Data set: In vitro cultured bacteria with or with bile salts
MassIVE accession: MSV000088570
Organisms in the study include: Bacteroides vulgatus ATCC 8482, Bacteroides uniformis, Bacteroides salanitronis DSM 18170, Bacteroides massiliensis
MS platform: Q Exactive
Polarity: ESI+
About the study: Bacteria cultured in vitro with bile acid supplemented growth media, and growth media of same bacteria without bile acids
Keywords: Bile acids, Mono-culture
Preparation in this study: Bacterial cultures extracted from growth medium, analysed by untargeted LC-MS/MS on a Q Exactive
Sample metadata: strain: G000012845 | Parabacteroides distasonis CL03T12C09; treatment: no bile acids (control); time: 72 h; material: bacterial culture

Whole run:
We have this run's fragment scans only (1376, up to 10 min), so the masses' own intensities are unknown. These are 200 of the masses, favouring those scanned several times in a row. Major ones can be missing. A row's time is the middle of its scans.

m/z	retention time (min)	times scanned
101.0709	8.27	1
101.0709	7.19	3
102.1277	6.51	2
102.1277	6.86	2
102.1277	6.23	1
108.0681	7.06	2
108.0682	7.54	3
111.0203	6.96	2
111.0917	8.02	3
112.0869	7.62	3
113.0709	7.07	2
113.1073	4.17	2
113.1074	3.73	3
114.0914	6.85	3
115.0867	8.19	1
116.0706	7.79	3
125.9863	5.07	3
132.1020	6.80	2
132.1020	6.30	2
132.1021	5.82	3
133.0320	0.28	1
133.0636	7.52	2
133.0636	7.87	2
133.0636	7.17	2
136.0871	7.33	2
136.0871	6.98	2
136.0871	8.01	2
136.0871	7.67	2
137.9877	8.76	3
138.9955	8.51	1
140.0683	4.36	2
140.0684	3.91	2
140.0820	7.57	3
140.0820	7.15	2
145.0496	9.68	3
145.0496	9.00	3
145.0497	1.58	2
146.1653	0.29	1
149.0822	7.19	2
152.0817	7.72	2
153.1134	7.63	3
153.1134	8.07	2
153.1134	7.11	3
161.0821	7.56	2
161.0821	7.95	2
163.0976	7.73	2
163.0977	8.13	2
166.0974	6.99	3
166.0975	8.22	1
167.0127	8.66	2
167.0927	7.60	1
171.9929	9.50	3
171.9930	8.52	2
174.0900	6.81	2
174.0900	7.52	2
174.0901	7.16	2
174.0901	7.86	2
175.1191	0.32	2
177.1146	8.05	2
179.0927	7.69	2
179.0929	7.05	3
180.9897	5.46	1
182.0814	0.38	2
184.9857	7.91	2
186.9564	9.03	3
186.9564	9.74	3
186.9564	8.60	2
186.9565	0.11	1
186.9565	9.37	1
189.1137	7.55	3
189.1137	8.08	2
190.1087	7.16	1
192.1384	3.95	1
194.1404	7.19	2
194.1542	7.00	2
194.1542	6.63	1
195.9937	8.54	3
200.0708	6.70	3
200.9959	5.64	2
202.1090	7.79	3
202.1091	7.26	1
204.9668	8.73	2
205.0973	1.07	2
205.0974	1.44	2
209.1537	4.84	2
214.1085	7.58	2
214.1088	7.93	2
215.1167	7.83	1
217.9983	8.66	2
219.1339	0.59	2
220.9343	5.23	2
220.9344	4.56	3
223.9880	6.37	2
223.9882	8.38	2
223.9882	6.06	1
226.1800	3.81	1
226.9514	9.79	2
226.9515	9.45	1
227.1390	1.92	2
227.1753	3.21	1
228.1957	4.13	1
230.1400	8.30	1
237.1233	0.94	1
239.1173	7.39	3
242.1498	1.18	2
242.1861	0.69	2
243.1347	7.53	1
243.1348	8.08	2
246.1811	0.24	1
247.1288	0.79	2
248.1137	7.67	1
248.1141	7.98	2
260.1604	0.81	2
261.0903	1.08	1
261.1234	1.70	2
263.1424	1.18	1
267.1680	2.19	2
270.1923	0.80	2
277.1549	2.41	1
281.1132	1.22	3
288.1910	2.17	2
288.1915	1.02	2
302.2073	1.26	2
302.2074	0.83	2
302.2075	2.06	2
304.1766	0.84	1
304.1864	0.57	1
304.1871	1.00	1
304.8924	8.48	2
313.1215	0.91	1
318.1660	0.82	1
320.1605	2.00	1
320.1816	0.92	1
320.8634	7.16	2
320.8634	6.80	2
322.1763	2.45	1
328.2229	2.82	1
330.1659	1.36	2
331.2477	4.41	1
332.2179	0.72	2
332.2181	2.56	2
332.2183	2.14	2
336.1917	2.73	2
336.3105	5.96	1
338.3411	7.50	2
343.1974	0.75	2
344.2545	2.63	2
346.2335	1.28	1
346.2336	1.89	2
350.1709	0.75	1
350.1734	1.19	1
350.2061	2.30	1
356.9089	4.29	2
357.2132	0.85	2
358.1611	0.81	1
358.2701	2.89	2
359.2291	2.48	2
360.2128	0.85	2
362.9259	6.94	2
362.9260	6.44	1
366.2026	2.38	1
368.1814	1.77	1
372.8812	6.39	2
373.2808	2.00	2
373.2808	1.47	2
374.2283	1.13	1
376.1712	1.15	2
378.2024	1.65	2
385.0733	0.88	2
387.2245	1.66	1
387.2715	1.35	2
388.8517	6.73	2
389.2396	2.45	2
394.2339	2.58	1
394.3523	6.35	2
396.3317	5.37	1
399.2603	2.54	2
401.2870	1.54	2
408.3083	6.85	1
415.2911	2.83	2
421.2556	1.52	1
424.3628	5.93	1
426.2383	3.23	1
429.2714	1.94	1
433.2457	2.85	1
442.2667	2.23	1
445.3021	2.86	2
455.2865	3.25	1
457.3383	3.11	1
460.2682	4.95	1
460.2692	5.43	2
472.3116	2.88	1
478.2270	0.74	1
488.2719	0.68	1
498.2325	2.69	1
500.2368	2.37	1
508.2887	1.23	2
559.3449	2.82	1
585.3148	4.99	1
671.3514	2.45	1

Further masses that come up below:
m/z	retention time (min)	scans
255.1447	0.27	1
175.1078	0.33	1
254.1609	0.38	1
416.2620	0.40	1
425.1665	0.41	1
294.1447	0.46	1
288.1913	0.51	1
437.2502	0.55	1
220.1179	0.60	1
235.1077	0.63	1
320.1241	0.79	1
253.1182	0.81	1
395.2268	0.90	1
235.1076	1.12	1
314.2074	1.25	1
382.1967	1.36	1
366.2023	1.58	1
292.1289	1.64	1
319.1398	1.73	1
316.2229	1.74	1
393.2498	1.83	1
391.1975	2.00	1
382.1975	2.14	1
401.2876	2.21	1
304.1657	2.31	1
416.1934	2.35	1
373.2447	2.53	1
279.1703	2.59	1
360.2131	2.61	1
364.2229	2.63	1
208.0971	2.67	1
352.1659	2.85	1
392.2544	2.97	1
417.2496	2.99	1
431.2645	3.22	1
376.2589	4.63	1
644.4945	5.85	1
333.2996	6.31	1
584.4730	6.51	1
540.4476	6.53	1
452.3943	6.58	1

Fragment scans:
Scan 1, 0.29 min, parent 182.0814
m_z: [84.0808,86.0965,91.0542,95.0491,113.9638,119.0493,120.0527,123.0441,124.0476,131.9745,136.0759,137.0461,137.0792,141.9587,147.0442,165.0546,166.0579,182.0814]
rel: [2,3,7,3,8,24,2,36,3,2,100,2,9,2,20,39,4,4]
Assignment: C9H11NO3, seen as [M+H]+. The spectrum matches Tyrosine, NC(Cc1ccc(O)cc1)C(=O)O (MSI level 2). Belongs to Carboxylic acids and derivatives.
Annotated peaks:
m/z 182.0814 C9H12NO3+ (precursor)
m/z 165.0546 C9H9O3+ (NH3 lost)
m/z 147.0442 C9H7O2+ (H2O + NH3 lost)
m/z 136.0759 C8H10NO+ (CH2O2 lost)
m/z 123.0441 C7H7O2+ (C2H5NO lost)
m/z 119.0493 C8H7O+ (CH5NO2 lost)
m/z 95.0491 C6H7O+ (C3H5NO2 lost)
m/z 91.0542 C7H7+ (C2H5NO3 lost)

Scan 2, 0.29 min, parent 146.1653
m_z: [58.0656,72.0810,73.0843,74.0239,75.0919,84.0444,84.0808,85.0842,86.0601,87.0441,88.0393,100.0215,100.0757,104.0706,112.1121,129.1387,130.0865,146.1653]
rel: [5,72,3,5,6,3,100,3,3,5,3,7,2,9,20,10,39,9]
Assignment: Likely spermidine, NCCCCNCCCN (C7H19N3, [M+H]+). Some main peaks are unassigned, so the spectrum may be mixed.

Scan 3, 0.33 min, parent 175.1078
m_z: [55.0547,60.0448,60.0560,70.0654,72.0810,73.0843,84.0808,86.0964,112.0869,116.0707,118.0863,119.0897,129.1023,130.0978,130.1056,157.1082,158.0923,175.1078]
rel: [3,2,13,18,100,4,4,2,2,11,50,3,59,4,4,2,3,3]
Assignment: C7H14N2O3, seen as [M+H]+. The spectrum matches Gly-Val, CC(C)C(NC(=O)CN)C(=O)O (MSI level 2). Compound class: Organic acids and derivatives > Carboxylic acids and derivatives.
Annotated peaks:
m/z 175.1078 C7H15N2O3+ (precursor)
m/z 129.1023 C6H13N2O+ (CH2O2 lost)
m/z 118.0863 C5H12NO2+ (piece *NC(C(=O)O)C(C)C)
m/z 116.0707 C5H10NO2+ (piece *NC(C(=O)O)C(C)C)
m/z 86.0964 C5H12N+ (C2H3NO3 lost)
m/z 84.0808 C5H10N+ (C2H5NO3 lost)
m/z 72.0810 C4H10N+ valine immonium
m/z 70.0654 C4H8N+ (C3H7NO3 lost)
m/z 55.0547 C4H7+ (C3H8N2O3 lost)

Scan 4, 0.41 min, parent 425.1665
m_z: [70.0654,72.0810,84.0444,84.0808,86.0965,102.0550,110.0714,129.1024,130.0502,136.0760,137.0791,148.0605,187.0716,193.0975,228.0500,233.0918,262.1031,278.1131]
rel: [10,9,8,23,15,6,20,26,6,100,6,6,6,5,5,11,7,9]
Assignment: [M+H]+ of C18H24N4O8; a weak lead is Tyr-Asn-Glu, NC(=O)CC(NC(=O)C(N)Cc1ccc(O)cc1)C(=O)NC(CCC(=O)O)C(=O)O or something close to it.
Annotated peaks:
m/z 278.1131 C13H16N3O4+ (C5H9NO4 lost)
m/z 262.1031 C9H16N3O6+ (C9H9NO2 lost)
m/z 233.0918 C12H13N2O3+ (C6H12N2O5 lost)
m/z 228.0500 C9H10NO6+ (C9H15N3O2 lost)
m/z 193.0975 C10H13N2O2+
m/z 187.0716 C7H11N2O4+
m/z 148.0605 C5H10NO4+
m/z 136.0760 C8H10NO+
m/z 130.0502 C5H8NO3+
m/z 129.1024 C6H13N2O+
m/z 110.0714 C5H8N3+
m/z 102.0550 C4H8NO2+
m/z 86.0965 C5H12N+
m/z 84.0808 C5H10N+
m/z 84.0444 C4H6NO+
m/z 72.0810 C4H10N+
m/z 70.0654 C4H8N+

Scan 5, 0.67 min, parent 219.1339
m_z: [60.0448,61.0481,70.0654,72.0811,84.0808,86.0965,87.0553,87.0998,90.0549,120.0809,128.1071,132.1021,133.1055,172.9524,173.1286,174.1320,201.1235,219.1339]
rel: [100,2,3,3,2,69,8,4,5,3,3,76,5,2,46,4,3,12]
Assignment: Putatively Serylleucine (C9H18N2O4, [M+H]+): CC(C)CC(NC(=O)C(N)CO)C(=O)O Regioisomers cannot be ruled out by MS2. Compound class: Organic acids and derivatives / Carboxylic acids and derivatives.
Annotated peaks:
m/z 219.1339 C9H19N2O4+ (precursor)
m/z 201.1235 C9H17N2O3+ (H2O lost)
m/z 173.1286 C8H17N2O2+ (CH2O2 lost)
m/z 132.1021 C6H14NO2+ (C3H5NO2 lost)
m/z 128.1071 C7H14NO+ (C2H5NO3 lost)
m/z 90.0549 C3H8NO2+ (C6H11NO2 lost)
m/z 87.0553 C3H7N2O+ (C6H12O3 lost)
m/z 86.0965 C5H12N+ (C4H7NO4 lost)
m/z 72.0811 C4H10N+ (C5H9NO4 lost)
m/z 70.0654 C4H8N+ (C5H11NO4 lost)
m/z 60.0448 C2H6NO+ (C7H13NO3 lost)

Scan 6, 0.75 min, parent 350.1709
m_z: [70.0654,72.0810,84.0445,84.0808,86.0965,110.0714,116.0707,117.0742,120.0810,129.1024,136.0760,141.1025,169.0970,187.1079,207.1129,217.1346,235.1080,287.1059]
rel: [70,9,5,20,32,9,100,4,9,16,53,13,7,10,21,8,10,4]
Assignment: [M+H]+ of C17H23N3O5; a weak lead is Ala-Tyr-Pro, CC(N)C(=O)NC(Cc1ccc(O)cc1)C(=O)N1CCCC1C(=O)O or something close to it.
Chance of each structure for C17H23N3O5 [M+H]+:
Ala-Tyr-Pro, CC(N)C(=O)NC(Cc1ccc(O)cc1)C(=O)N1CCCC1C(=O)O, p=0.11
Tyr-Ala-Pro, CC(NC(=O)C(N)Cc1ccc(O)cc1)C(=O)N1CCCC1C(=O)O, p=0.09
not listed, p=0.80
Annotated peaks:
m/z 235.1080 C12H15N2O3+ (C5H9NO2 lost)
m/z 217.1346 C13H17N2O+ (C4H7NO4 lost)
m/z 207.1129 C11H15N2O2+ (C6H9NO3 lost)
m/z 187.1079 C8H15N2O3+ (C9H9NO2 lost)
m/z 169.0970 C8H13N2O2+ (C9H11NO3 lost)
m/z 141.1025 C7H13N2O+
m/z 136.0760 C8H10NO+
m/z 129.1024 C6H13N2O+
m/z 120.0810 C8H10N+
m/z 116.0707 C5H10NO2+
m/z 110.0714 C5H8N3+
m/z 86.0965 C5H12N+
m/z 84.0808 C5H10N+
m/z 84.0445 C4H6NO+
m/z 72.0810 C4H10N+
m/z 70.0654 C4H8N+

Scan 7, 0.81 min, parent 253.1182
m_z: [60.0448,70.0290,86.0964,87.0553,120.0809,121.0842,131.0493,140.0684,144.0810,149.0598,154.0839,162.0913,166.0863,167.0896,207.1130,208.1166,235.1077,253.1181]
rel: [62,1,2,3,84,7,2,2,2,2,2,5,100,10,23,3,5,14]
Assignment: [M+H]+ of Ser-phe (C12H16N2O4); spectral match. NC(CO)C(=O)NC(Cc1ccccc1)C(=O)O.
Annotated peaks:
m/z 253.1181 C12H17N2O4+ (precursor)
m/z 235.1077 C12H15N2O3+ (H2O lost)
m/z 207.1130 C11H15N2O2+ (CH2O2 lost)
m/z 166.0863 C9H12NO2+ (piece *NC(Cc1ccccc1)C(=O)O)
m/z 162.0913 C10H12NO+ (C2H5NO3 lost)
m/z 149.0598 C9H9O2+ (piece *C(Cc1ccccc1)C(=O)O)
m/z 144.0810 C10H10N+ (C2H7NO4 lost)
m/z 131.0493 C9H7O+ (C3H10N2O3 lost)
m/z 120.0809 C8H10N+ phenylalanine immonium
m/z 87.0553 C3H7N2O+ (C9H10O3 lost)
m/z 86.0964 C5H12N+ (C7H5NO4 lost)
m/z 60.0448 C2H6NO+ (C10H11NO3 lost)

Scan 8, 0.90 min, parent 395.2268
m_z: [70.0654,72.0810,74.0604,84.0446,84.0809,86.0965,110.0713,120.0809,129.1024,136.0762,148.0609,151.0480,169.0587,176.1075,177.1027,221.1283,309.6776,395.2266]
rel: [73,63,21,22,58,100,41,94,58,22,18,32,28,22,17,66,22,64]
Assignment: [M+Na]+ of C17H32N4O5; a weak lead is Ile-Ile-Gln, CCC(C)C(N)C(=O)NC(C(=O)NC(CCC(N)=O)C(=O)O)C(C)CC or something close to it. This ion alone may not settle the call.
Annotated peaks:
m/z 395.2266 C17H32N4NaO5+ (precursor)
m/z 221.1283 C12H17N2O2+
m/z 177.1027 C10H13N2O+
m/z 176.1075 C11H14NO+
m/z 169.0587 C5H10N2NaO3+
m/z 151.0480 C5H8N2NaO2+
m/z 148.0609 C5H10NO4+
m/z 136.0762 C8H10NO+
m/z 129.1024 C6H13N2O+
m/z 120.0809 C8H10N+
m/z 110.0713 C5H8N3+
m/z 86.0965 C5H12N+
m/z 84.0809 C5H10N+
m/z 84.0446 C4H6NO+
m/z 74.0604 C3H8NO+
m/z 72.0810 C4H10N+
m/z 70.0654 C4H8N+

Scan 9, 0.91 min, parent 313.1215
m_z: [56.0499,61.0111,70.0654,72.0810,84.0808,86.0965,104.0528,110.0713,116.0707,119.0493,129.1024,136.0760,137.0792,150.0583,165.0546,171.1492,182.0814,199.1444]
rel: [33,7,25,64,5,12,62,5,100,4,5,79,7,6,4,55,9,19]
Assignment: [M+H]+ of C14H20N2O4S; probably Tyr-Met, CSCCC(NC(=O)C(N)Cc1ccc(O)cc1)C(=O)O or a near isomer. Class: Carboxylic acids and derivatives.
Annotated peaks:
m/z 199.1444 C10H19N2O2+ (C4H2O2S lost)
m/z 182.0814 C9H12NO3+ (C5H9NOS lost)
m/z 165.0546 C9H9O3+ (C5H12N2OS lost)
m/z 150.0583 C5H12NO2S+ (C9H9NO2 lost)
m/z 136.0760 C8H10NO+ (C6H11NO3S lost)
m/z 129.1024 C6H13N2O+ (C8H8O3S lost)
m/z 119.0493 C8H7O+ (C6H14N2O3S lost)
m/z 116.0707 C5H10NO2+ (C9H11NO2S lost)
m/z 104.0528 C4H10NS+
m/z 86.0965 C5H12N+
m/z 84.0808 C5H10N+
m/z 72.0810 C4H10N+
m/z 70.0654 C4H8N+
m/z 61.0111 C2H5S+
m/z 56.0499 C3H6N+

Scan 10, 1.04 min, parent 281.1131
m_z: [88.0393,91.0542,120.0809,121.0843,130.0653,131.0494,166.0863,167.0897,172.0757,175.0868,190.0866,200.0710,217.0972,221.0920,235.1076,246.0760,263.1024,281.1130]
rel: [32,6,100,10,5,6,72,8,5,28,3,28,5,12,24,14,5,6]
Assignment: Putatively Asp-Phe (C13H16N2O5, [M+H]+): O=C(O)C(Cc1ccccc1)N=C(O)C(N)CC(=O)O Stereochemistry is not determined.
Annotated peaks:
m/z 281.1130 C13H17N2O5+ (precursor)
m/z 263.1024 C13H15N2O4+ (H2O lost)
m/z 246.0760 C13H12NO4+ (H2O + NH3 lost)
m/z 235.1076 C12H15N2O3+ (CH2O2 lost)
m/z 221.0920 C11H13N2O3+ (piece *C(N)C(O)=NC(Cc1ccccc1)C(=O)O)
m/z 217.0972 C12H13N2O2+ (CH2O2 + H2O lost)
m/z 200.0710 C12H10NO2+
m/z 190.0866 C11H12NO2+ (C2H5NO3 lost)
m/z 175.0868 C10H11N2O+ (C3H6O4 lost)
m/z 172.0757 C11H10NO+ (C2H7NO4 lost)
m/z 166.0863 C9H12NO2+ (C4H5NO3 lost)
m/z 131.0494 C9H7O+ (C4H10N2O4 lost)
m/z 130.0653 C9H8N+ (C4H9NO5 lost)
m/z 120.0809 C8H10N+ phenylalanine immonium
m/z 91.0542 C7H7+ benzyl/tropylium
m/z 88.0393 C3H6NO2+ (C10H11NO3 lost)

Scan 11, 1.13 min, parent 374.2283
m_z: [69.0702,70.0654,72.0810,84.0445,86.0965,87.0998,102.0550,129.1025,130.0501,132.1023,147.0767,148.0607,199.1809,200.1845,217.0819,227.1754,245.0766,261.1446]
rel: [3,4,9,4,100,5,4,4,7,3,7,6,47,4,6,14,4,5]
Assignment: [M+H]+ of C17H31N3O6; a weak lead is Ile-Ile-Glu, CCC(C)C(N)C(=O)NC(C(=O)NC(CCC(=O)O)C(=O)O)C(C)CC or something close to it.
Chance of each structure for C17H31N3O6 [M+H]+:
Ile-Ile-Glu, CCC(C)C(N)C(=O)NC(C(=O)NC(CCC(=O)O)C(=O)O)C(C)CC, p=0.16
Leu-Leu-Glu, CC(C)CC(N)C(=O)NC(CC(C)C)C(=O)NC(CCC(=O)O)C(=O)O, p=0.10
Ile-Leu-Glu, CCC(C)C(N)C(=O)NC(CC(C)C)C(=O)NC(CCC(=O)O)C(=O)O, p=0.07
Leu-Ile-Glu, CCC(C)C(NC(=O)C(N)CC(C)C)C(=O)NC(CCC(=O)O)C(=O)O, p=0.05
not listed, p=0.62
Annotated peaks:
m/z 261.1446 C11H21N2O5+ (C6H11NO lost)
m/z 227.1754 C12H23N2O2+ (C5H9NO4 lost)
m/z 217.0819 C8H13N2O5+ (C9H19NO lost)
m/z 199.1809 C11H23N2O+ (C6H9NO5 lost)
m/z 148.0607 C5H10NO4+
m/z 147.0767 C5H11N2O3+
m/z 130.0501 C5H8NO3+
m/z 86.0965 C5H12N+
m/z 72.0810 C4H10N+
m/z 70.0654 C4H8N+

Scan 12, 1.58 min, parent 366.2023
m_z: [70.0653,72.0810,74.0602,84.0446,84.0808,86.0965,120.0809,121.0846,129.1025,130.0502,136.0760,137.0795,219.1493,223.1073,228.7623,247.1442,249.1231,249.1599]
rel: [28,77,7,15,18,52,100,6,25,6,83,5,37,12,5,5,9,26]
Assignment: [M+H]+ of C18H27N3O5; a weak lead is Val-Phe-Thr, CC(C)C(N)C(=O)NC(Cc1ccccc1)C(=O)NC(C(=O)O)C(C)O or something close to it. Class: Polypeptides.
Annotated peaks:
m/z 249.1599 C14H21N2O2+ (C4H7NO3 lost)
m/z 249.1231 C13H17N2O3+ (C5H11NO2 lost)
m/z 247.1442 C14H19N2O2+ (C4H9NO3 lost)
m/z 223.1073 C11H15N2O3+ (C7H13NO2 lost)
m/z 219.1493 C13H19N2O+ (C5H9NO4 lost)
m/z 136.0760 C8H10NO+
m/z 130.0502 C5H8NO3+
m/z 129.1025 C6H13N2O+
m/z 120.0809 C8H10N+
m/z 86.0965 C5H12N+
m/z 84.0808 C5H10N+
m/z 84.0446 C4H6NO+
m/z 74.0602 C3H8NO+
m/z 72.0810 C4H10N+
m/z 70.0653 C4H8N+

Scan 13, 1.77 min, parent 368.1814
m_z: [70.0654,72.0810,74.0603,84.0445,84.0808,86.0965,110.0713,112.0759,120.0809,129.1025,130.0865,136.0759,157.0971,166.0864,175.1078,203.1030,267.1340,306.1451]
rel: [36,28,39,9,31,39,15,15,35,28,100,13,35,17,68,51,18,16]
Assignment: [M+H]+ of C17H25N3O6; a weak lead is Thr-Thr-Phe, CC(O)C(N)C(=O)NC(C(=O)NC(Cc1ccccc1)C(=O)O)C(C)O or something close to it. Class: Polypeptides.
Annotated peaks:
m/z 306.1451 C15H20N3O4+ (C2H6O2 lost)
m/z 267.1340 C13H19N2O4+ (C4H7NO2 lost)
m/z 203.1030 C8H15N2O4+ (C9H11NO2 lost)
m/z 175.1078 C7H15N2O3+ (C10H11NO3 lost)
m/z 166.0864 C9H12NO2+
m/z 157.0971 C7H13N2O2+
m/z 136.0759 C8H10NO+
m/z 130.0865 C6H12NO2+
m/z 129.1025 C6H13N2O+
m/z 120.0809 C8H10N+
m/z 112.0759 C6H10NO+
m/z 110.0713 C5H8N3+
m/z 86.0965 C5H12N+
m/z 84.0808 C5H10N+
m/z 84.0445 C4H6NO+
m/z 74.0603 C3H8NO+
m/z 72.0810 C4H10N+
m/z 70.0654 C4H8N+

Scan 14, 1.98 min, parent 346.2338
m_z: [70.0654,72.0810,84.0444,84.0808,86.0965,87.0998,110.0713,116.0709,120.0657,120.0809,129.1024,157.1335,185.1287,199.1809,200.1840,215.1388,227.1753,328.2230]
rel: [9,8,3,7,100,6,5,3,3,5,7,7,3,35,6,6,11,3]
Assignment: [M+H]+ of C16H31N3O5; a weak lead is Leu-Leu-Thr, CC(C)CC(N)C(=O)NC(CC(C)C)C(=O)NC(C(=O)O)C(C)O or something close to it. Class: Polypeptides.
Annotated peaks:
m/z 227.1753 C12H23N2O2+ (C4H9NO3 lost)
m/z 215.1388 C10H19N2O3+ (C6H13NO2 lost)
m/z 199.1809 C11H23N2O+ (C5H9NO4 lost)
m/z 157.1335 C8H17N2O+ (C8H15NO4 lost)
m/z 129.1024 C6H13N2O+
m/z 120.0809 C8H10N+
m/z 110.0713 C5H8N3+
m/z 86.0965 C5H12N+
m/z 84.0808 C5H10N+
m/z 72.0810 C4H10N+
m/z 70.0654 C4H8N+

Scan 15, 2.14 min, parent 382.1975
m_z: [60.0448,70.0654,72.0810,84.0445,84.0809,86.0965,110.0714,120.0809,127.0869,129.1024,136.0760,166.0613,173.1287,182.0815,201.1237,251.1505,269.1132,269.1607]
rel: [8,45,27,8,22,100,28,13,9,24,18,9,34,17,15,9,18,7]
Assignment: [M+H]+ of C18H27N3O6; a weak lead is Ile-Ser-Tyr, CCC(C)C(N)C(=O)NC(CO)C(=O)NC(Cc1ccc(O)cc1)C(=O)O or something close to it.
Annotated peaks:
m/z 269.1132 C12H17N2O5+ (C6H11NO lost)
m/z 201.1237 C9H17N2O3+ (C9H11NO3 lost)
m/z 182.0815 C9H12NO3+
m/z 173.1287 C8H17N2O2+
m/z 166.0613 C7H8N3O2+
m/z 136.0760 C8H10NO+
m/z 129.1024 C6H13N2O+
m/z 127.0869 C6H11N2O+
m/z 120.0809 C8H10N+
m/z 110.0714 C5H8N3+
m/z 86.0965 C5H12N+
m/z 84.0809 C5H10N+
m/z 84.0445 C4H6NO+
m/z 72.0810 C4H10N+
m/z 70.0654 C4H8N+
m/z 60.0448 C2H6NO+

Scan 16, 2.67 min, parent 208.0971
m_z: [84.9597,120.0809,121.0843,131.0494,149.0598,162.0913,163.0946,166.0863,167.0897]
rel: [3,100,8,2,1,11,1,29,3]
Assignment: C11H13NO3, seen as [M+H]+. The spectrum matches N-acetylphenylalanine, CC(O)=NC(Cc1ccccc1)C(=O)O (MSI level 2). A positional isomer or stereoisomer could give the same spectrum.
Annotated peaks:
m/z 166.0863 C9H12NO2+ (C2H2O lost)
m/z 162.0913 C10H12NO+ (CH2O2 lost)
m/z 149.0598 C9H9O2+ (piece *C(Cc1ccccc1)C(=O)O)
m/z 131.0494 C9H7O+ (C2H7NO2 lost)
m/z 120.0809 C8H10N+ phenylalanine immonium

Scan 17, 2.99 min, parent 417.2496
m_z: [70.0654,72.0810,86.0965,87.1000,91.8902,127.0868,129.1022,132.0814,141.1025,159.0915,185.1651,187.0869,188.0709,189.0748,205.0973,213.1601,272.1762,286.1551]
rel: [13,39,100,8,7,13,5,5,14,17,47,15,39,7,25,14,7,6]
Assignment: [M+H]+ of C22H32N4O4; a weak lead is CC(C)CC(NC(=O)C(N)C(C)C)C(=O)NC(Cc1c[nH]c2ccccc12)C(=O)O or something close to it.
Chance of each structure for C22H32N4O4 [M+H]+:
CC(C)CC(NC(=O)C(N)C(C)C)C(=O)NC(Cc1c[nH]c2ccccc12)C(=O)O, p=0.14
CCC(C)C(NC(=O)C(N)C(C)C)C(=O)NC(Cc1c[nH]c2ccccc12)C(=O)O, p=0.05
not listed, p=0.81
Annotated peaks:
m/z 286.1551 C16H20N3O2+ (C6H13NO2 lost)
m/z 272.1762 C16H22N3O+ (C6H11NO3 lost)
m/z 213.1601 C11H21N2O2+
m/z 205.0973 C11H13N2O2+
m/z 188.0709 C11H10NO2+
m/z 187.0869 C11H11N2O+
m/z 185.1651 C10H21N2O+
m/z 159.0915 C10H11N2+
m/z 141.1025 C7H13N2O+
m/z 132.0814 C9H10N+
m/z 129.1022 C6H13N2O+
m/z 127.0868 C6H11N2O+
m/z 86.0965 C5H12N+
m/z 72.0810 C4H10N+
m/z 70.0654 C4H8N+

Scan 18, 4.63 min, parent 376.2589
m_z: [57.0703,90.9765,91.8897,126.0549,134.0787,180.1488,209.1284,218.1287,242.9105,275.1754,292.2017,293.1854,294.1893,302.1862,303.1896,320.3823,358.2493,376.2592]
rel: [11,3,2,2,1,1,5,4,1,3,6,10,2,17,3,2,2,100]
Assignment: Likely CC(C)(C)C(=O)Nc1cc(NC(=O)C(C)(C)C)cc(NC(=O)C(C)(C)C)c1 (C21H33N3O3, [M+H]+).
Chance of each structure for C21H33N3O3 [M+H]+:
CC(C)(C)C(=O)Nc1cc(NC(=O)C(C)(C)C)cc(NC(=O)C(C)(C)C)c1, p=0.74
not listed, p=0.26
Annotated peaks:
m/z 376.2592 C21H34N3O3+ (precursor)
m/z 358.2493 C21H32N3O2+ (H2O lost)
m/z 302.1862 C17H24N3O2+ (C4H10O lost)
m/z 293.1854 C16H25N2O3+ (C5H9N lost)
m/z 292.2017 C16H26N3O2+ (piece *Nc1cc(NC(=O)C(C)(C)C)cc(NC(=O)C(C)(C)C)c1)
m/z 275.1754 C16H23N2O2+ (piece *c1cc(NC(=O)C(C)(C)C)cc(NC(=O)C(C)(C)C)c1)
m/z 218.1287 C12H16N3O+ (C9H18O2 lost)
m/z 209.1284 C11H17N2O2+ (C10H17NO lost)
m/z 180.1488 C10H18N3+ (C11H16O3 lost)
m/z 126.0549 C6H8NO2+
m/z 57.0703 C4H9+ (piece *C(C)(C)C)

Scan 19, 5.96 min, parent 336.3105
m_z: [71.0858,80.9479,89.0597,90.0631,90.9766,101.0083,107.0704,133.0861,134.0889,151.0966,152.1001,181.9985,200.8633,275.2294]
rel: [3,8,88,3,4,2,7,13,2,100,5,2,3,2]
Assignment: [M+NH4]+ of C18H38O4; probably Triethylene Glycol Monododecyl Ether, CCCCCCCCCCCCOCCOCCOCCO or a near isomer. Class: Organooxygen compounds.
Annotated peaks:
m/z 151.0966 C6H15O4+ (C12H27N lost)
m/z 107.0704 C4H11O3+

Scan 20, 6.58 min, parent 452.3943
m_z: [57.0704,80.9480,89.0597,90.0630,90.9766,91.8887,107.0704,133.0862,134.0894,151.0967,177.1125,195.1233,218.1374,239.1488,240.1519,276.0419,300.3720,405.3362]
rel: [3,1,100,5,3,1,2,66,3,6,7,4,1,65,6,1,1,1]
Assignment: [M+NH4]+ of C24H50O6; probably CCCCCCCCCCCCCCOCCOCCOCCOCCOCCO or a near isomer. Class: Organooxygen compounds.
Annotated peaks:
m/z 239.1488 C10H23O6+
m/z 151.0967 C6H15O4+

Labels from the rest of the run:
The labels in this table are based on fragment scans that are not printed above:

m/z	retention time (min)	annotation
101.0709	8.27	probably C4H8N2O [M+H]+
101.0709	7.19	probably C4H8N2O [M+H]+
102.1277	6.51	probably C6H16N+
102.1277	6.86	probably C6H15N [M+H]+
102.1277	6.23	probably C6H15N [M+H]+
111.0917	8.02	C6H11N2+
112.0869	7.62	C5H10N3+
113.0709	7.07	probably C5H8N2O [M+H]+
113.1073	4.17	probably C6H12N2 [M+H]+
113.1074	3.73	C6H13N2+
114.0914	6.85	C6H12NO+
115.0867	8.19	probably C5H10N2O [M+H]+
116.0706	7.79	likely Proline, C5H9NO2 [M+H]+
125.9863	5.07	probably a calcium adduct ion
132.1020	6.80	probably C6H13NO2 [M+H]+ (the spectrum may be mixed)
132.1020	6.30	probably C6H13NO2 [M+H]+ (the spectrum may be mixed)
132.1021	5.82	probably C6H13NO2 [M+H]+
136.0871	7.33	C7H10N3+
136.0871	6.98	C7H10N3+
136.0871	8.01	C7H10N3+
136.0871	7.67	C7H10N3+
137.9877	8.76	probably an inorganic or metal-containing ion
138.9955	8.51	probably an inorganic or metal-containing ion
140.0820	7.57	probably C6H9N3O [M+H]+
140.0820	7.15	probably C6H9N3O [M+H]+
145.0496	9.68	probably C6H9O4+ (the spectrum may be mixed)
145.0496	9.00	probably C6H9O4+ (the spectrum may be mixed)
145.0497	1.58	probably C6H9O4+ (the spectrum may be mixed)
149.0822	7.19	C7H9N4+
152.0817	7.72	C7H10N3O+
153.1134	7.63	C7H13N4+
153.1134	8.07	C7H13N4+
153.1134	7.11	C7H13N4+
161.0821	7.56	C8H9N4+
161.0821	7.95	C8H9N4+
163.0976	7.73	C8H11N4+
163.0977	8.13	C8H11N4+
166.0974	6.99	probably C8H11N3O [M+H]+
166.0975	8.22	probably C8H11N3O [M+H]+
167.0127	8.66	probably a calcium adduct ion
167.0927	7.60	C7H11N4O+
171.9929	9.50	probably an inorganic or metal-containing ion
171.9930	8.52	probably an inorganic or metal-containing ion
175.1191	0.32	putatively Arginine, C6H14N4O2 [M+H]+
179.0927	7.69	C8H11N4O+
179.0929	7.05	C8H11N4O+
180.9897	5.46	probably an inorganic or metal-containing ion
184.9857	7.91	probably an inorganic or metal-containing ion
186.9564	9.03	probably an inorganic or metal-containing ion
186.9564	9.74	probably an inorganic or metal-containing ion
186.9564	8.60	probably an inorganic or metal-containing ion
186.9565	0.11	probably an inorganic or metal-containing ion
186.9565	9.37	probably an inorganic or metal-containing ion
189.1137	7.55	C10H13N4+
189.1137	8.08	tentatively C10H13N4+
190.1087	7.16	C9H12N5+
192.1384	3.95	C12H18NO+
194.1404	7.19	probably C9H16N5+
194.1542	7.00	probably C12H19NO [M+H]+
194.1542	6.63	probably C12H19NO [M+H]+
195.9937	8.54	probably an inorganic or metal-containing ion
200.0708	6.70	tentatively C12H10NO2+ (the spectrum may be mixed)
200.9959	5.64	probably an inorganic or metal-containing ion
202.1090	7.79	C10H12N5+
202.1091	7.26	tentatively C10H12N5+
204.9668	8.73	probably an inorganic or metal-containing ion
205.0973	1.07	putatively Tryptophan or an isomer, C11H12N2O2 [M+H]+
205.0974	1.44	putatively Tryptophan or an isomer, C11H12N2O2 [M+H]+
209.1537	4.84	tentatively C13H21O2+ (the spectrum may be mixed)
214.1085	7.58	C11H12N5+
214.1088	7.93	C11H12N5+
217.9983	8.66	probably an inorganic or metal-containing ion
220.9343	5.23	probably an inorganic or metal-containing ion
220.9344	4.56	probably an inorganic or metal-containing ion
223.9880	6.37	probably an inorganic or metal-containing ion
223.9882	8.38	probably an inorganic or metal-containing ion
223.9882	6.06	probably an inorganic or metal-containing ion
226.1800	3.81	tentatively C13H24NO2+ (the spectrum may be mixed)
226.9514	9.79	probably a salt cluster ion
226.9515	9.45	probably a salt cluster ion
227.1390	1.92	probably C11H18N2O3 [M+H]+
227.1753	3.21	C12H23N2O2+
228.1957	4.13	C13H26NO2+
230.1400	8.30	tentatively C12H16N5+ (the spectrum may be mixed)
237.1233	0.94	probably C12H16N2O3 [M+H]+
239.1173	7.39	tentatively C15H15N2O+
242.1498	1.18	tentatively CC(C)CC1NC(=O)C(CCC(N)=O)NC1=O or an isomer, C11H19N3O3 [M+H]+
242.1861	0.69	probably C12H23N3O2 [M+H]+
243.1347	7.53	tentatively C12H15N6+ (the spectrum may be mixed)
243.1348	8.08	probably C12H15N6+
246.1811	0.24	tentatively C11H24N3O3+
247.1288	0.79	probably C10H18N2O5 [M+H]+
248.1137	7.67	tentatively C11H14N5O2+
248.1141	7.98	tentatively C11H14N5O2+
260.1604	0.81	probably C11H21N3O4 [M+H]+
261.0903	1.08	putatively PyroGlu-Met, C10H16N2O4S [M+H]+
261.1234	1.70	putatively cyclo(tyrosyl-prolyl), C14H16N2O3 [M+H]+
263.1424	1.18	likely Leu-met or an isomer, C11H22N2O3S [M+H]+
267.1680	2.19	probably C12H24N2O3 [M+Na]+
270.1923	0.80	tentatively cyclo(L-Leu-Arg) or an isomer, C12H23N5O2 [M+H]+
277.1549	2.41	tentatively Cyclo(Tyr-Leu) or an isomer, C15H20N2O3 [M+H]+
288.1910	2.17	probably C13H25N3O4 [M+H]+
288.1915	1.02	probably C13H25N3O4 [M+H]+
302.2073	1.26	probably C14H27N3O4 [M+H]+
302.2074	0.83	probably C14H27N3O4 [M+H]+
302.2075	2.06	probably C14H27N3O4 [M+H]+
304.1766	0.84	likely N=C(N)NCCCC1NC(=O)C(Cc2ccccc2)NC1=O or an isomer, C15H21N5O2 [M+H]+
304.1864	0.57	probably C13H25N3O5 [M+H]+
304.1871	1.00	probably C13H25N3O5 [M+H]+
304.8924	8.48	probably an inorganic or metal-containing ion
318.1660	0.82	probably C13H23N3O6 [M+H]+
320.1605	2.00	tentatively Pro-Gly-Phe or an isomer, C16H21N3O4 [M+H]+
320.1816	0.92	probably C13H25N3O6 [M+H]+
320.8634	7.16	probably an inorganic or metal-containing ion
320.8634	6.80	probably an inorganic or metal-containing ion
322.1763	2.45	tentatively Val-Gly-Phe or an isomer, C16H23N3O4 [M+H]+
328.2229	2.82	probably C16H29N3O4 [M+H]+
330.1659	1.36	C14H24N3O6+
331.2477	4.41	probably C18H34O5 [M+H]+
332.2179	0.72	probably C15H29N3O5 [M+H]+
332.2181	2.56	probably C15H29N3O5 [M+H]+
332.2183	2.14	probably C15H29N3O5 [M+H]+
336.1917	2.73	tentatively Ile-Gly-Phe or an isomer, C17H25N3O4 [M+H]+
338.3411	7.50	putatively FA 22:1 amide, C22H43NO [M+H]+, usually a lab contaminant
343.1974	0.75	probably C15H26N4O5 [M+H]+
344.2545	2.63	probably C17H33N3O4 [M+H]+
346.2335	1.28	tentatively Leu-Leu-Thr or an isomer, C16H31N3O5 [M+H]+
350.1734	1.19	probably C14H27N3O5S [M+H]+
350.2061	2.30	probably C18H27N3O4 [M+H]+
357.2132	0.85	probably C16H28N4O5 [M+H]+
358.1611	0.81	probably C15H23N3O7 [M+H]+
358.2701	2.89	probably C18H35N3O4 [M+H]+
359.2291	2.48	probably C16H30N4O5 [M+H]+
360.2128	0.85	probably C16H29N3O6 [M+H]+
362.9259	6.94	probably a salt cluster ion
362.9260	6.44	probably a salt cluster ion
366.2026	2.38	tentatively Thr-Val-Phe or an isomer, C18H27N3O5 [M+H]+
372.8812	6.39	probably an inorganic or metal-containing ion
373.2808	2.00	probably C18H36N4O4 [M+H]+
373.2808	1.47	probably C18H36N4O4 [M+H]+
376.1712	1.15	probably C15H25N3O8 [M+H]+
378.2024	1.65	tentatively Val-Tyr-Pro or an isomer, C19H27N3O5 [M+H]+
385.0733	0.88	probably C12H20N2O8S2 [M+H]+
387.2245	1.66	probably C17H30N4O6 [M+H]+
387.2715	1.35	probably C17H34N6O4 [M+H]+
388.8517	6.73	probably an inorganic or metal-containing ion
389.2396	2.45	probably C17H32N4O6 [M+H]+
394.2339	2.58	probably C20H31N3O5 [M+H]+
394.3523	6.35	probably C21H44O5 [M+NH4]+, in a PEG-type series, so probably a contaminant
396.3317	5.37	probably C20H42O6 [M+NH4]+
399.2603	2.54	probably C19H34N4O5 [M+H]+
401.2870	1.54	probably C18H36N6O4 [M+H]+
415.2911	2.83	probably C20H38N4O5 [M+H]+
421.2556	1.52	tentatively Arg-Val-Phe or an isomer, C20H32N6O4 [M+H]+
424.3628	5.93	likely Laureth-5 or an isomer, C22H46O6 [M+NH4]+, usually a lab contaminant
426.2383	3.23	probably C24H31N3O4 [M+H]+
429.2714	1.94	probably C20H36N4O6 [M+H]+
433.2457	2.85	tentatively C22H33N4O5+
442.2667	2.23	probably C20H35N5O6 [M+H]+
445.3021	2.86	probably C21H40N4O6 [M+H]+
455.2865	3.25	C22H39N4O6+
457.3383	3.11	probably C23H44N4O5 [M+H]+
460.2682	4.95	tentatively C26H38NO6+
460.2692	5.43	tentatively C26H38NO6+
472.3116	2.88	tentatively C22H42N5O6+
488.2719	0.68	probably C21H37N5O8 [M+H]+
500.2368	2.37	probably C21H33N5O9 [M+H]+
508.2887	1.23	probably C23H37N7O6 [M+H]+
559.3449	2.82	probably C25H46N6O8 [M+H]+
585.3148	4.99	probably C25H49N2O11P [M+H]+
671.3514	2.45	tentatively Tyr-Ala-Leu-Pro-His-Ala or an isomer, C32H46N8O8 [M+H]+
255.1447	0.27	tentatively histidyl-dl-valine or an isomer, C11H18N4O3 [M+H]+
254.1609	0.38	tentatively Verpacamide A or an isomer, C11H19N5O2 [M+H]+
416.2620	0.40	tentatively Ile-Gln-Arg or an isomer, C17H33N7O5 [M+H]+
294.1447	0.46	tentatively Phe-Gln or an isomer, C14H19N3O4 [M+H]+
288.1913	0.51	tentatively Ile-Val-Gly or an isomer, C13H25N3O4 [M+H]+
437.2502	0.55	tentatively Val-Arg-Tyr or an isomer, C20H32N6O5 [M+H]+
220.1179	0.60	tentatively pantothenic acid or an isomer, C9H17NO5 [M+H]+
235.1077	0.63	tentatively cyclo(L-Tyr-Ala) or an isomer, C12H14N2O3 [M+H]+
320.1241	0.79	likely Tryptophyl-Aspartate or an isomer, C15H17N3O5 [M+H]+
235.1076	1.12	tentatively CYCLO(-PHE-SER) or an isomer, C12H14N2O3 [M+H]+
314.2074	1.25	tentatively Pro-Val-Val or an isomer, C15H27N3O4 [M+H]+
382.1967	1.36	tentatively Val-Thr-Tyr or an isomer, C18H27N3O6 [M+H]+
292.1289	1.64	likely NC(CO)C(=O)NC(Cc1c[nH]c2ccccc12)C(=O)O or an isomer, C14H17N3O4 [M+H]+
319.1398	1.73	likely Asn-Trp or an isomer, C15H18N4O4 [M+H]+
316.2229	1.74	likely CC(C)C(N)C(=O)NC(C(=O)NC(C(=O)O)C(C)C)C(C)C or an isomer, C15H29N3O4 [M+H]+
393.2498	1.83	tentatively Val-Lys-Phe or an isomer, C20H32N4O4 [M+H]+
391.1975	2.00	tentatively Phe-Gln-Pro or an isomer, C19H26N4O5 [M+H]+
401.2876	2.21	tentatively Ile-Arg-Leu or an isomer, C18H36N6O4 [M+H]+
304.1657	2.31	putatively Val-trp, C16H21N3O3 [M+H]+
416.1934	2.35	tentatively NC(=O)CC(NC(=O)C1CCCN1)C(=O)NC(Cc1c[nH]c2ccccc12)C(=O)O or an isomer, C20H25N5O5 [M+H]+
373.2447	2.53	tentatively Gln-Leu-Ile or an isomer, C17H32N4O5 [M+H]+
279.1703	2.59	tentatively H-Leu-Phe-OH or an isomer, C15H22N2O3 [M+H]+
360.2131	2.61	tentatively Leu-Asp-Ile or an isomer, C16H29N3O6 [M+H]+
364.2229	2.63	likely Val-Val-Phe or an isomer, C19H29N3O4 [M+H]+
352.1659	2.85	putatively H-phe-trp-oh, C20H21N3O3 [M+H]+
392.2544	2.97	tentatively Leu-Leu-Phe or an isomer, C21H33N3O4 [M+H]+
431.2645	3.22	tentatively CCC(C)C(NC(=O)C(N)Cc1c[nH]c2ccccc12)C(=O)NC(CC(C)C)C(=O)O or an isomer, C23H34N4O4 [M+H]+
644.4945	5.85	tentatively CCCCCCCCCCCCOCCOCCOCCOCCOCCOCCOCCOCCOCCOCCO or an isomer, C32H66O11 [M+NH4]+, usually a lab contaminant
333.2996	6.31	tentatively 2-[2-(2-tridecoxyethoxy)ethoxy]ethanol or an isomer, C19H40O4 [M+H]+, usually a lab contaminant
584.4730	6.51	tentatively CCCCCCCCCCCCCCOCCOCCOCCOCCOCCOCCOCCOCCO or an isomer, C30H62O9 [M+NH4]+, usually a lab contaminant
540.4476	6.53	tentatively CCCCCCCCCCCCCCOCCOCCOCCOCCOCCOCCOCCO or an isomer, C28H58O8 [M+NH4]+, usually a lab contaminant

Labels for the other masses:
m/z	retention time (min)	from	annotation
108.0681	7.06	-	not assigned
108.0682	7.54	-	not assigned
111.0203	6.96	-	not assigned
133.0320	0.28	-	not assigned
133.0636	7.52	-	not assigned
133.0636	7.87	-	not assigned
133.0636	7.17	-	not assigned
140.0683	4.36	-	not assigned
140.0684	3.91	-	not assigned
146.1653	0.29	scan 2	likely spermidine, C7H19N3 [M+H]+ (the spectrum may be mixed)
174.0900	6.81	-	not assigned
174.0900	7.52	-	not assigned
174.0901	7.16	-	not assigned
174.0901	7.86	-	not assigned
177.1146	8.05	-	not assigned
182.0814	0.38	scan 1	putatively Tyrosine, C9H11NO3 [M+H]+
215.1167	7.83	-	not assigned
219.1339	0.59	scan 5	putatively Serylleucine or an isomer, C9H18N2O4 [M+H]+
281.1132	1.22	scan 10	putatively Asp-Phe, C13H16N2O5 [M+H]+
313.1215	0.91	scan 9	likely Tyr-Met or an isomer, C14H20N2O4S [M+H]+
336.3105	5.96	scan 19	likely Triethylene Glycol Monododecyl Ether or an isomer, C18H38O4 [M+NH4]+, usually a lab contaminant
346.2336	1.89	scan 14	tentatively Leu-Leu-Thr or an isomer, C16H31N3O5 [M+H]+
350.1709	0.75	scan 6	tentatively Ala-Tyr-Pro or an isomer, C17H23N3O5 [M+H]+
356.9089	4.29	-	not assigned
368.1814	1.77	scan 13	tentatively Thr-Thr-Phe or an isomer, C17H25N3O6 [M+H]+
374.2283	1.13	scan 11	tentatively Ile-Ile-Glu or an isomer, C17H31N3O6 [M+H]+
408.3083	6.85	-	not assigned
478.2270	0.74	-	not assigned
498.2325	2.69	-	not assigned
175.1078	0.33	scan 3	putatively Gly-Val, C7H14N2O3 [M+H]+
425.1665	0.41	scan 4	tentatively Tyr-Asn-Glu or an isomer, C18H24N4O8 [M+H]+
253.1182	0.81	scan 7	putatively Ser-phe, C12H16N2O4 [M+H]+
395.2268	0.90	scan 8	tentatively Ile-Ile-Gln or an isomer, C17H32N4O5 [M+Na]+
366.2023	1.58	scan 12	tentatively Val-Phe-Thr or an isomer, C18H27N3O5 [M+H]+
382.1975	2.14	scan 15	tentatively Ile-Ser-Tyr or an isomer, C18H27N3O6 [M+H]+
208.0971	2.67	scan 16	putatively N-acetylphenylalanine, C11H13NO3 [M+H]+
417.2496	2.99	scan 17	tentatively CC(C)CC(NC(=O)C(N)C(C)C)C(=O)NC(Cc1c[nH]c2ccccc12)C(=O)O or an isomer, C22H32N4O4 [M+H]+
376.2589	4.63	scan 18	likely CC(C)(C)C(=O)Nc1cc(NC(=O)C(C)(C)C)cc(NC(=O)C(C)(C)C)c1, C21H33N3O3 [M+H]+, usually a lab contaminant
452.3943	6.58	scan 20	likely CCCCCCCCCCCCCCOCCOCCOCCOCCOCCO or an isomer, C24H50O6 [M+NH4]+, usually a lab contaminant

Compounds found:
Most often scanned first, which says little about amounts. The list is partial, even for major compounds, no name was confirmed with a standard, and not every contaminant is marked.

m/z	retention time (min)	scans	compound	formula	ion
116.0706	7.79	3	likely Proline	C5H9NO2	[M+H]+
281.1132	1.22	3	putatively Asp-Phe	C13H16N2O5	[M+H]+
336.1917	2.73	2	tentatively Ile-Gly-Phe or an isomer	C17H25N3O4	[M+H]+
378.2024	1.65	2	tentatively Val-Tyr-Pro or an isomer	C19H27N3O5	[M+H]+
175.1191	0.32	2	putatively Arginine	C6H14N4O2	[M+H]+
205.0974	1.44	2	putatively Tryptophan or an isomer	C11H12N2O2	[M+H]+
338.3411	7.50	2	putatively FA 22:1 amide, usually a lab contaminant	C22H43NO	[M+H]+
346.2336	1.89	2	tentatively Leu-Leu-Thr or an isomer	C16H31N3O5	[M+H]+
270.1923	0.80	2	tentatively cyclo(L-Leu-Arg) or an isomer	C12H23N5O2	[M+H]+
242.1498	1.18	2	tentatively CC(C)CC1NC(=O)C(CCC(N)=O)NC1=O or an isomer	C11H19N3O3	[M+H]+
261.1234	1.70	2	putatively cyclo(tyrosyl-prolyl)	C14H16N2O3	[M+H]+
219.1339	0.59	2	putatively Serylleucine or an isomer	C9H18N2O4	[M+H]+
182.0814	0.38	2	putatively Tyrosine	C9H11NO3	[M+H]+
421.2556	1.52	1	tentatively Arg-Val-Phe or an isomer	C20H32N6O4	[M+H]+
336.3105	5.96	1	likely Triethylene Glycol Monododecyl Ether or an isomer, usually a lab contaminant	C18H38O4	[M+NH4]+
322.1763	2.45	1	tentatively Val-Gly-Phe or an isomer	C16H23N3O4	[M+H]+
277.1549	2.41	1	tentatively Cyclo(Tyr-Leu) or an isomer	C15H20N2O3	[M+H]+
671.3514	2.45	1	tentatively Tyr-Ala-Leu-Pro-His-Ala or an isomer	C32H46N8O8	[M+H]+
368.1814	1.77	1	tentatively Thr-Thr-Phe or an isomer	C17H25N3O6	[M+H]+
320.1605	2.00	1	tentatively Pro-Gly-Phe or an isomer	C16H21N3O4	[M+H]+
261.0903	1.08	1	putatively PyroGlu-Met	C10H16N2O4S	[M+H]+
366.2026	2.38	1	tentatively Thr-Val-Phe or an isomer	C18H27N3O5	[M+H]+
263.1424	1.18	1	likely Leu-met or an isomer	C11H22N2O3S	[M+H]+
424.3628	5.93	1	likely Laureth-5 or an isomer, usually a lab contaminant	C22H46O6	[M+NH4]+
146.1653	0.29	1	likely spermidine (the spectrum may be mixed)	C7H19N3	[M+H]+
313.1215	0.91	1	likely Tyr-Met or an isomer	C14H20N2O4S	[M+H]+
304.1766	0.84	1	likely N=C(N)NCCCC1NC(=O)C(Cc2ccccc2)NC1=O or an isomer	C15H21N5O2	[M+H]+
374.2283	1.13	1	tentatively Ile-Ile-Glu or an isomer	C17H31N3O6	[M+H]+
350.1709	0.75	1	tentatively Ala-Tyr-Pro or an isomer	C17H23N3O5	[M+H]+
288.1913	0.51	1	tentatively Ile-Val-Gly or an isomer	C13H25N3O4	[M+H]+
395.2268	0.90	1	tentatively Ile-Ile-Gln or an isomer	C17H32N4O5	[M+Na]+
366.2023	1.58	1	tentatively Val-Phe-Thr or an isomer	C18H27N3O5	[M+H]+
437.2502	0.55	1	tentatively Val-Arg-Tyr or an isomer	C20H32N6O5	[M+H]+
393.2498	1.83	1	tentatively Val-Lys-Phe or an isomer	C20H32N4O4	[M+H]+
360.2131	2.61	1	tentatively Leu-Asp-Ile or an isomer	C16H29N3O6	[M+H]+
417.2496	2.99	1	tentatively CC(C)CC(NC(=O)C(N)C(C)C)C(=O)NC(Cc1c[nH]c2ccccc12)C(=O)O or an isomer	C22H32N4O4	[M+H]+
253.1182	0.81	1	putatively Ser-phe	C12H16N2O4	[M+H]+
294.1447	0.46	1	tentatively Phe-Gln or an isomer	C14H19N3O4	[M+H]+
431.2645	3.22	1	tentatively CCC(C)C(NC(=O)C(N)Cc1c[nH]c2ccccc12)C(=O)NC(CC(C)C)C(=O)O or an isomer	C23H34N4O4	[M+H]+
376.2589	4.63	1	likely CC(C)(C)C(=O)Nc1cc(NC(=O)C(C)(C)C)cc(NC(=O)C(C)(C)C)c1, usually a lab contaminant	C21H33N3O3	[M+H]+
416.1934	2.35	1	tentatively NC(=O)CC(NC(=O)C1CCCN1)C(=O)NC(Cc1c[nH]c2ccccc12)C(=O)O or an isomer	C20H25N5O5	[M+H]+
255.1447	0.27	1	tentatively histidyl-dl-valine or an isomer	C11H18N4O3	[M+H]+
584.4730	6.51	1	tentatively CCCCCCCCCCCCCCOCCOCCOCCOCCOCCOCCOCCOCCO or an isomer, usually a lab contaminant	C30H62O9	[M+NH4]+
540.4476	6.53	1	tentatively CCCCCCCCCCCCCCOCCOCCOCCOCCOCCOCCOCCO or an isomer, usually a lab contaminant	C28H58O8	[M+NH4]+
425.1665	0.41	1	tentatively Tyr-Asn-Glu or an isomer	C18H24N4O8	[M+H]+
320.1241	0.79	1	likely Tryptophyl-Aspartate or an isomer	C15H17N3O5	[M+H]+
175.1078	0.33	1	putatively Gly-Val	C7H14N2O3	[M+H]+
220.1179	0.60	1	tentatively pantothenic acid or an isomer	C9H17NO5	[M+H]+
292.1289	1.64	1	likely NC(CO)C(=O)NC(Cc1c[nH]c2ccccc12)C(=O)O or an isomer	C14H17N3O4	[M+H]+
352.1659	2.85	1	putatively H-phe-trp-oh	C20H21N3O3	[M+H]+
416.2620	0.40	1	tentatively Ile-Gln-Arg or an isomer	C17H33N7O5	[M+H]+
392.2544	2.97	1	tentatively Leu-Leu-Phe or an isomer	C21H33N3O4	[M+H]+
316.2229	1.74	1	likely CC(C)C(N)C(=O)NC(C(=O)NC(C(=O)O)C(C)C)C(C)C or an isomer	C15H29N3O4	[M+H]+
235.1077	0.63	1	tentatively cyclo(L-Tyr-Ala) or an isomer	C12H14N2O3	[M+H]+
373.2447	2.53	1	tentatively Gln-Leu-Ile or an isomer	C17H32N4O5	[M+H]+
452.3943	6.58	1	likely CCCCCCCCCCCCCCOCCOCCOCCOCCOCCO or an isomer, usually a lab contaminant	C24H50O6	[M+NH4]+
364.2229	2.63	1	likely Val-Val-Phe or an isomer	C19H29N3O4	[M+H]+
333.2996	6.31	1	tentatively 2-[2-(2-tridecoxyethoxy)ethoxy]ethanol or an isomer, usually a lab contaminant	C19H40O4	[M+H]+
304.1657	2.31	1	putatively Val-trp	C16H21N3O3	[M+H]+
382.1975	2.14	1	tentatively Ile-Ser-Tyr or an isomer	C18H27N3O6	[M+H]+
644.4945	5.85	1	tentatively CCCCCCCCCCCCOCCOCCOCCOCCOCCOCCOCCOCCOCCOCCO or an isomer, usually a lab contaminant	C32H66O11	[M+NH4]+
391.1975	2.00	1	tentatively Phe-Gln-Pro or an isomer	C19H26N4O5	[M+H]+
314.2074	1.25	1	tentatively Pro-Val-Val or an isomer	C15H27N3O4	[M+H]+
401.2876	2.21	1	tentatively Ile-Arg-Leu or an isomer	C18H36N6O4	[M+H]+
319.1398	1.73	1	likely Asn-Trp or an isomer	C15H18N4O4	[M+H]+
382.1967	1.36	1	tentatively Val-Thr-Tyr or an isomer	C18H27N3O6	[M+H]+
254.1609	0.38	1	tentatively Verpacamide A or an isomer	C11H19N5O2	[M+H]+
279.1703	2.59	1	tentatively H-Leu-Phe-OH or an isomer	C15H22N2O3	[M+H]+
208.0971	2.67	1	putatively N-acetylphenylalanine	C11H13NO3	[M+H]+
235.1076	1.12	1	tentatively CYCLO(-PHE-SER) or an isomer	C12H14N2O3	[M+H]+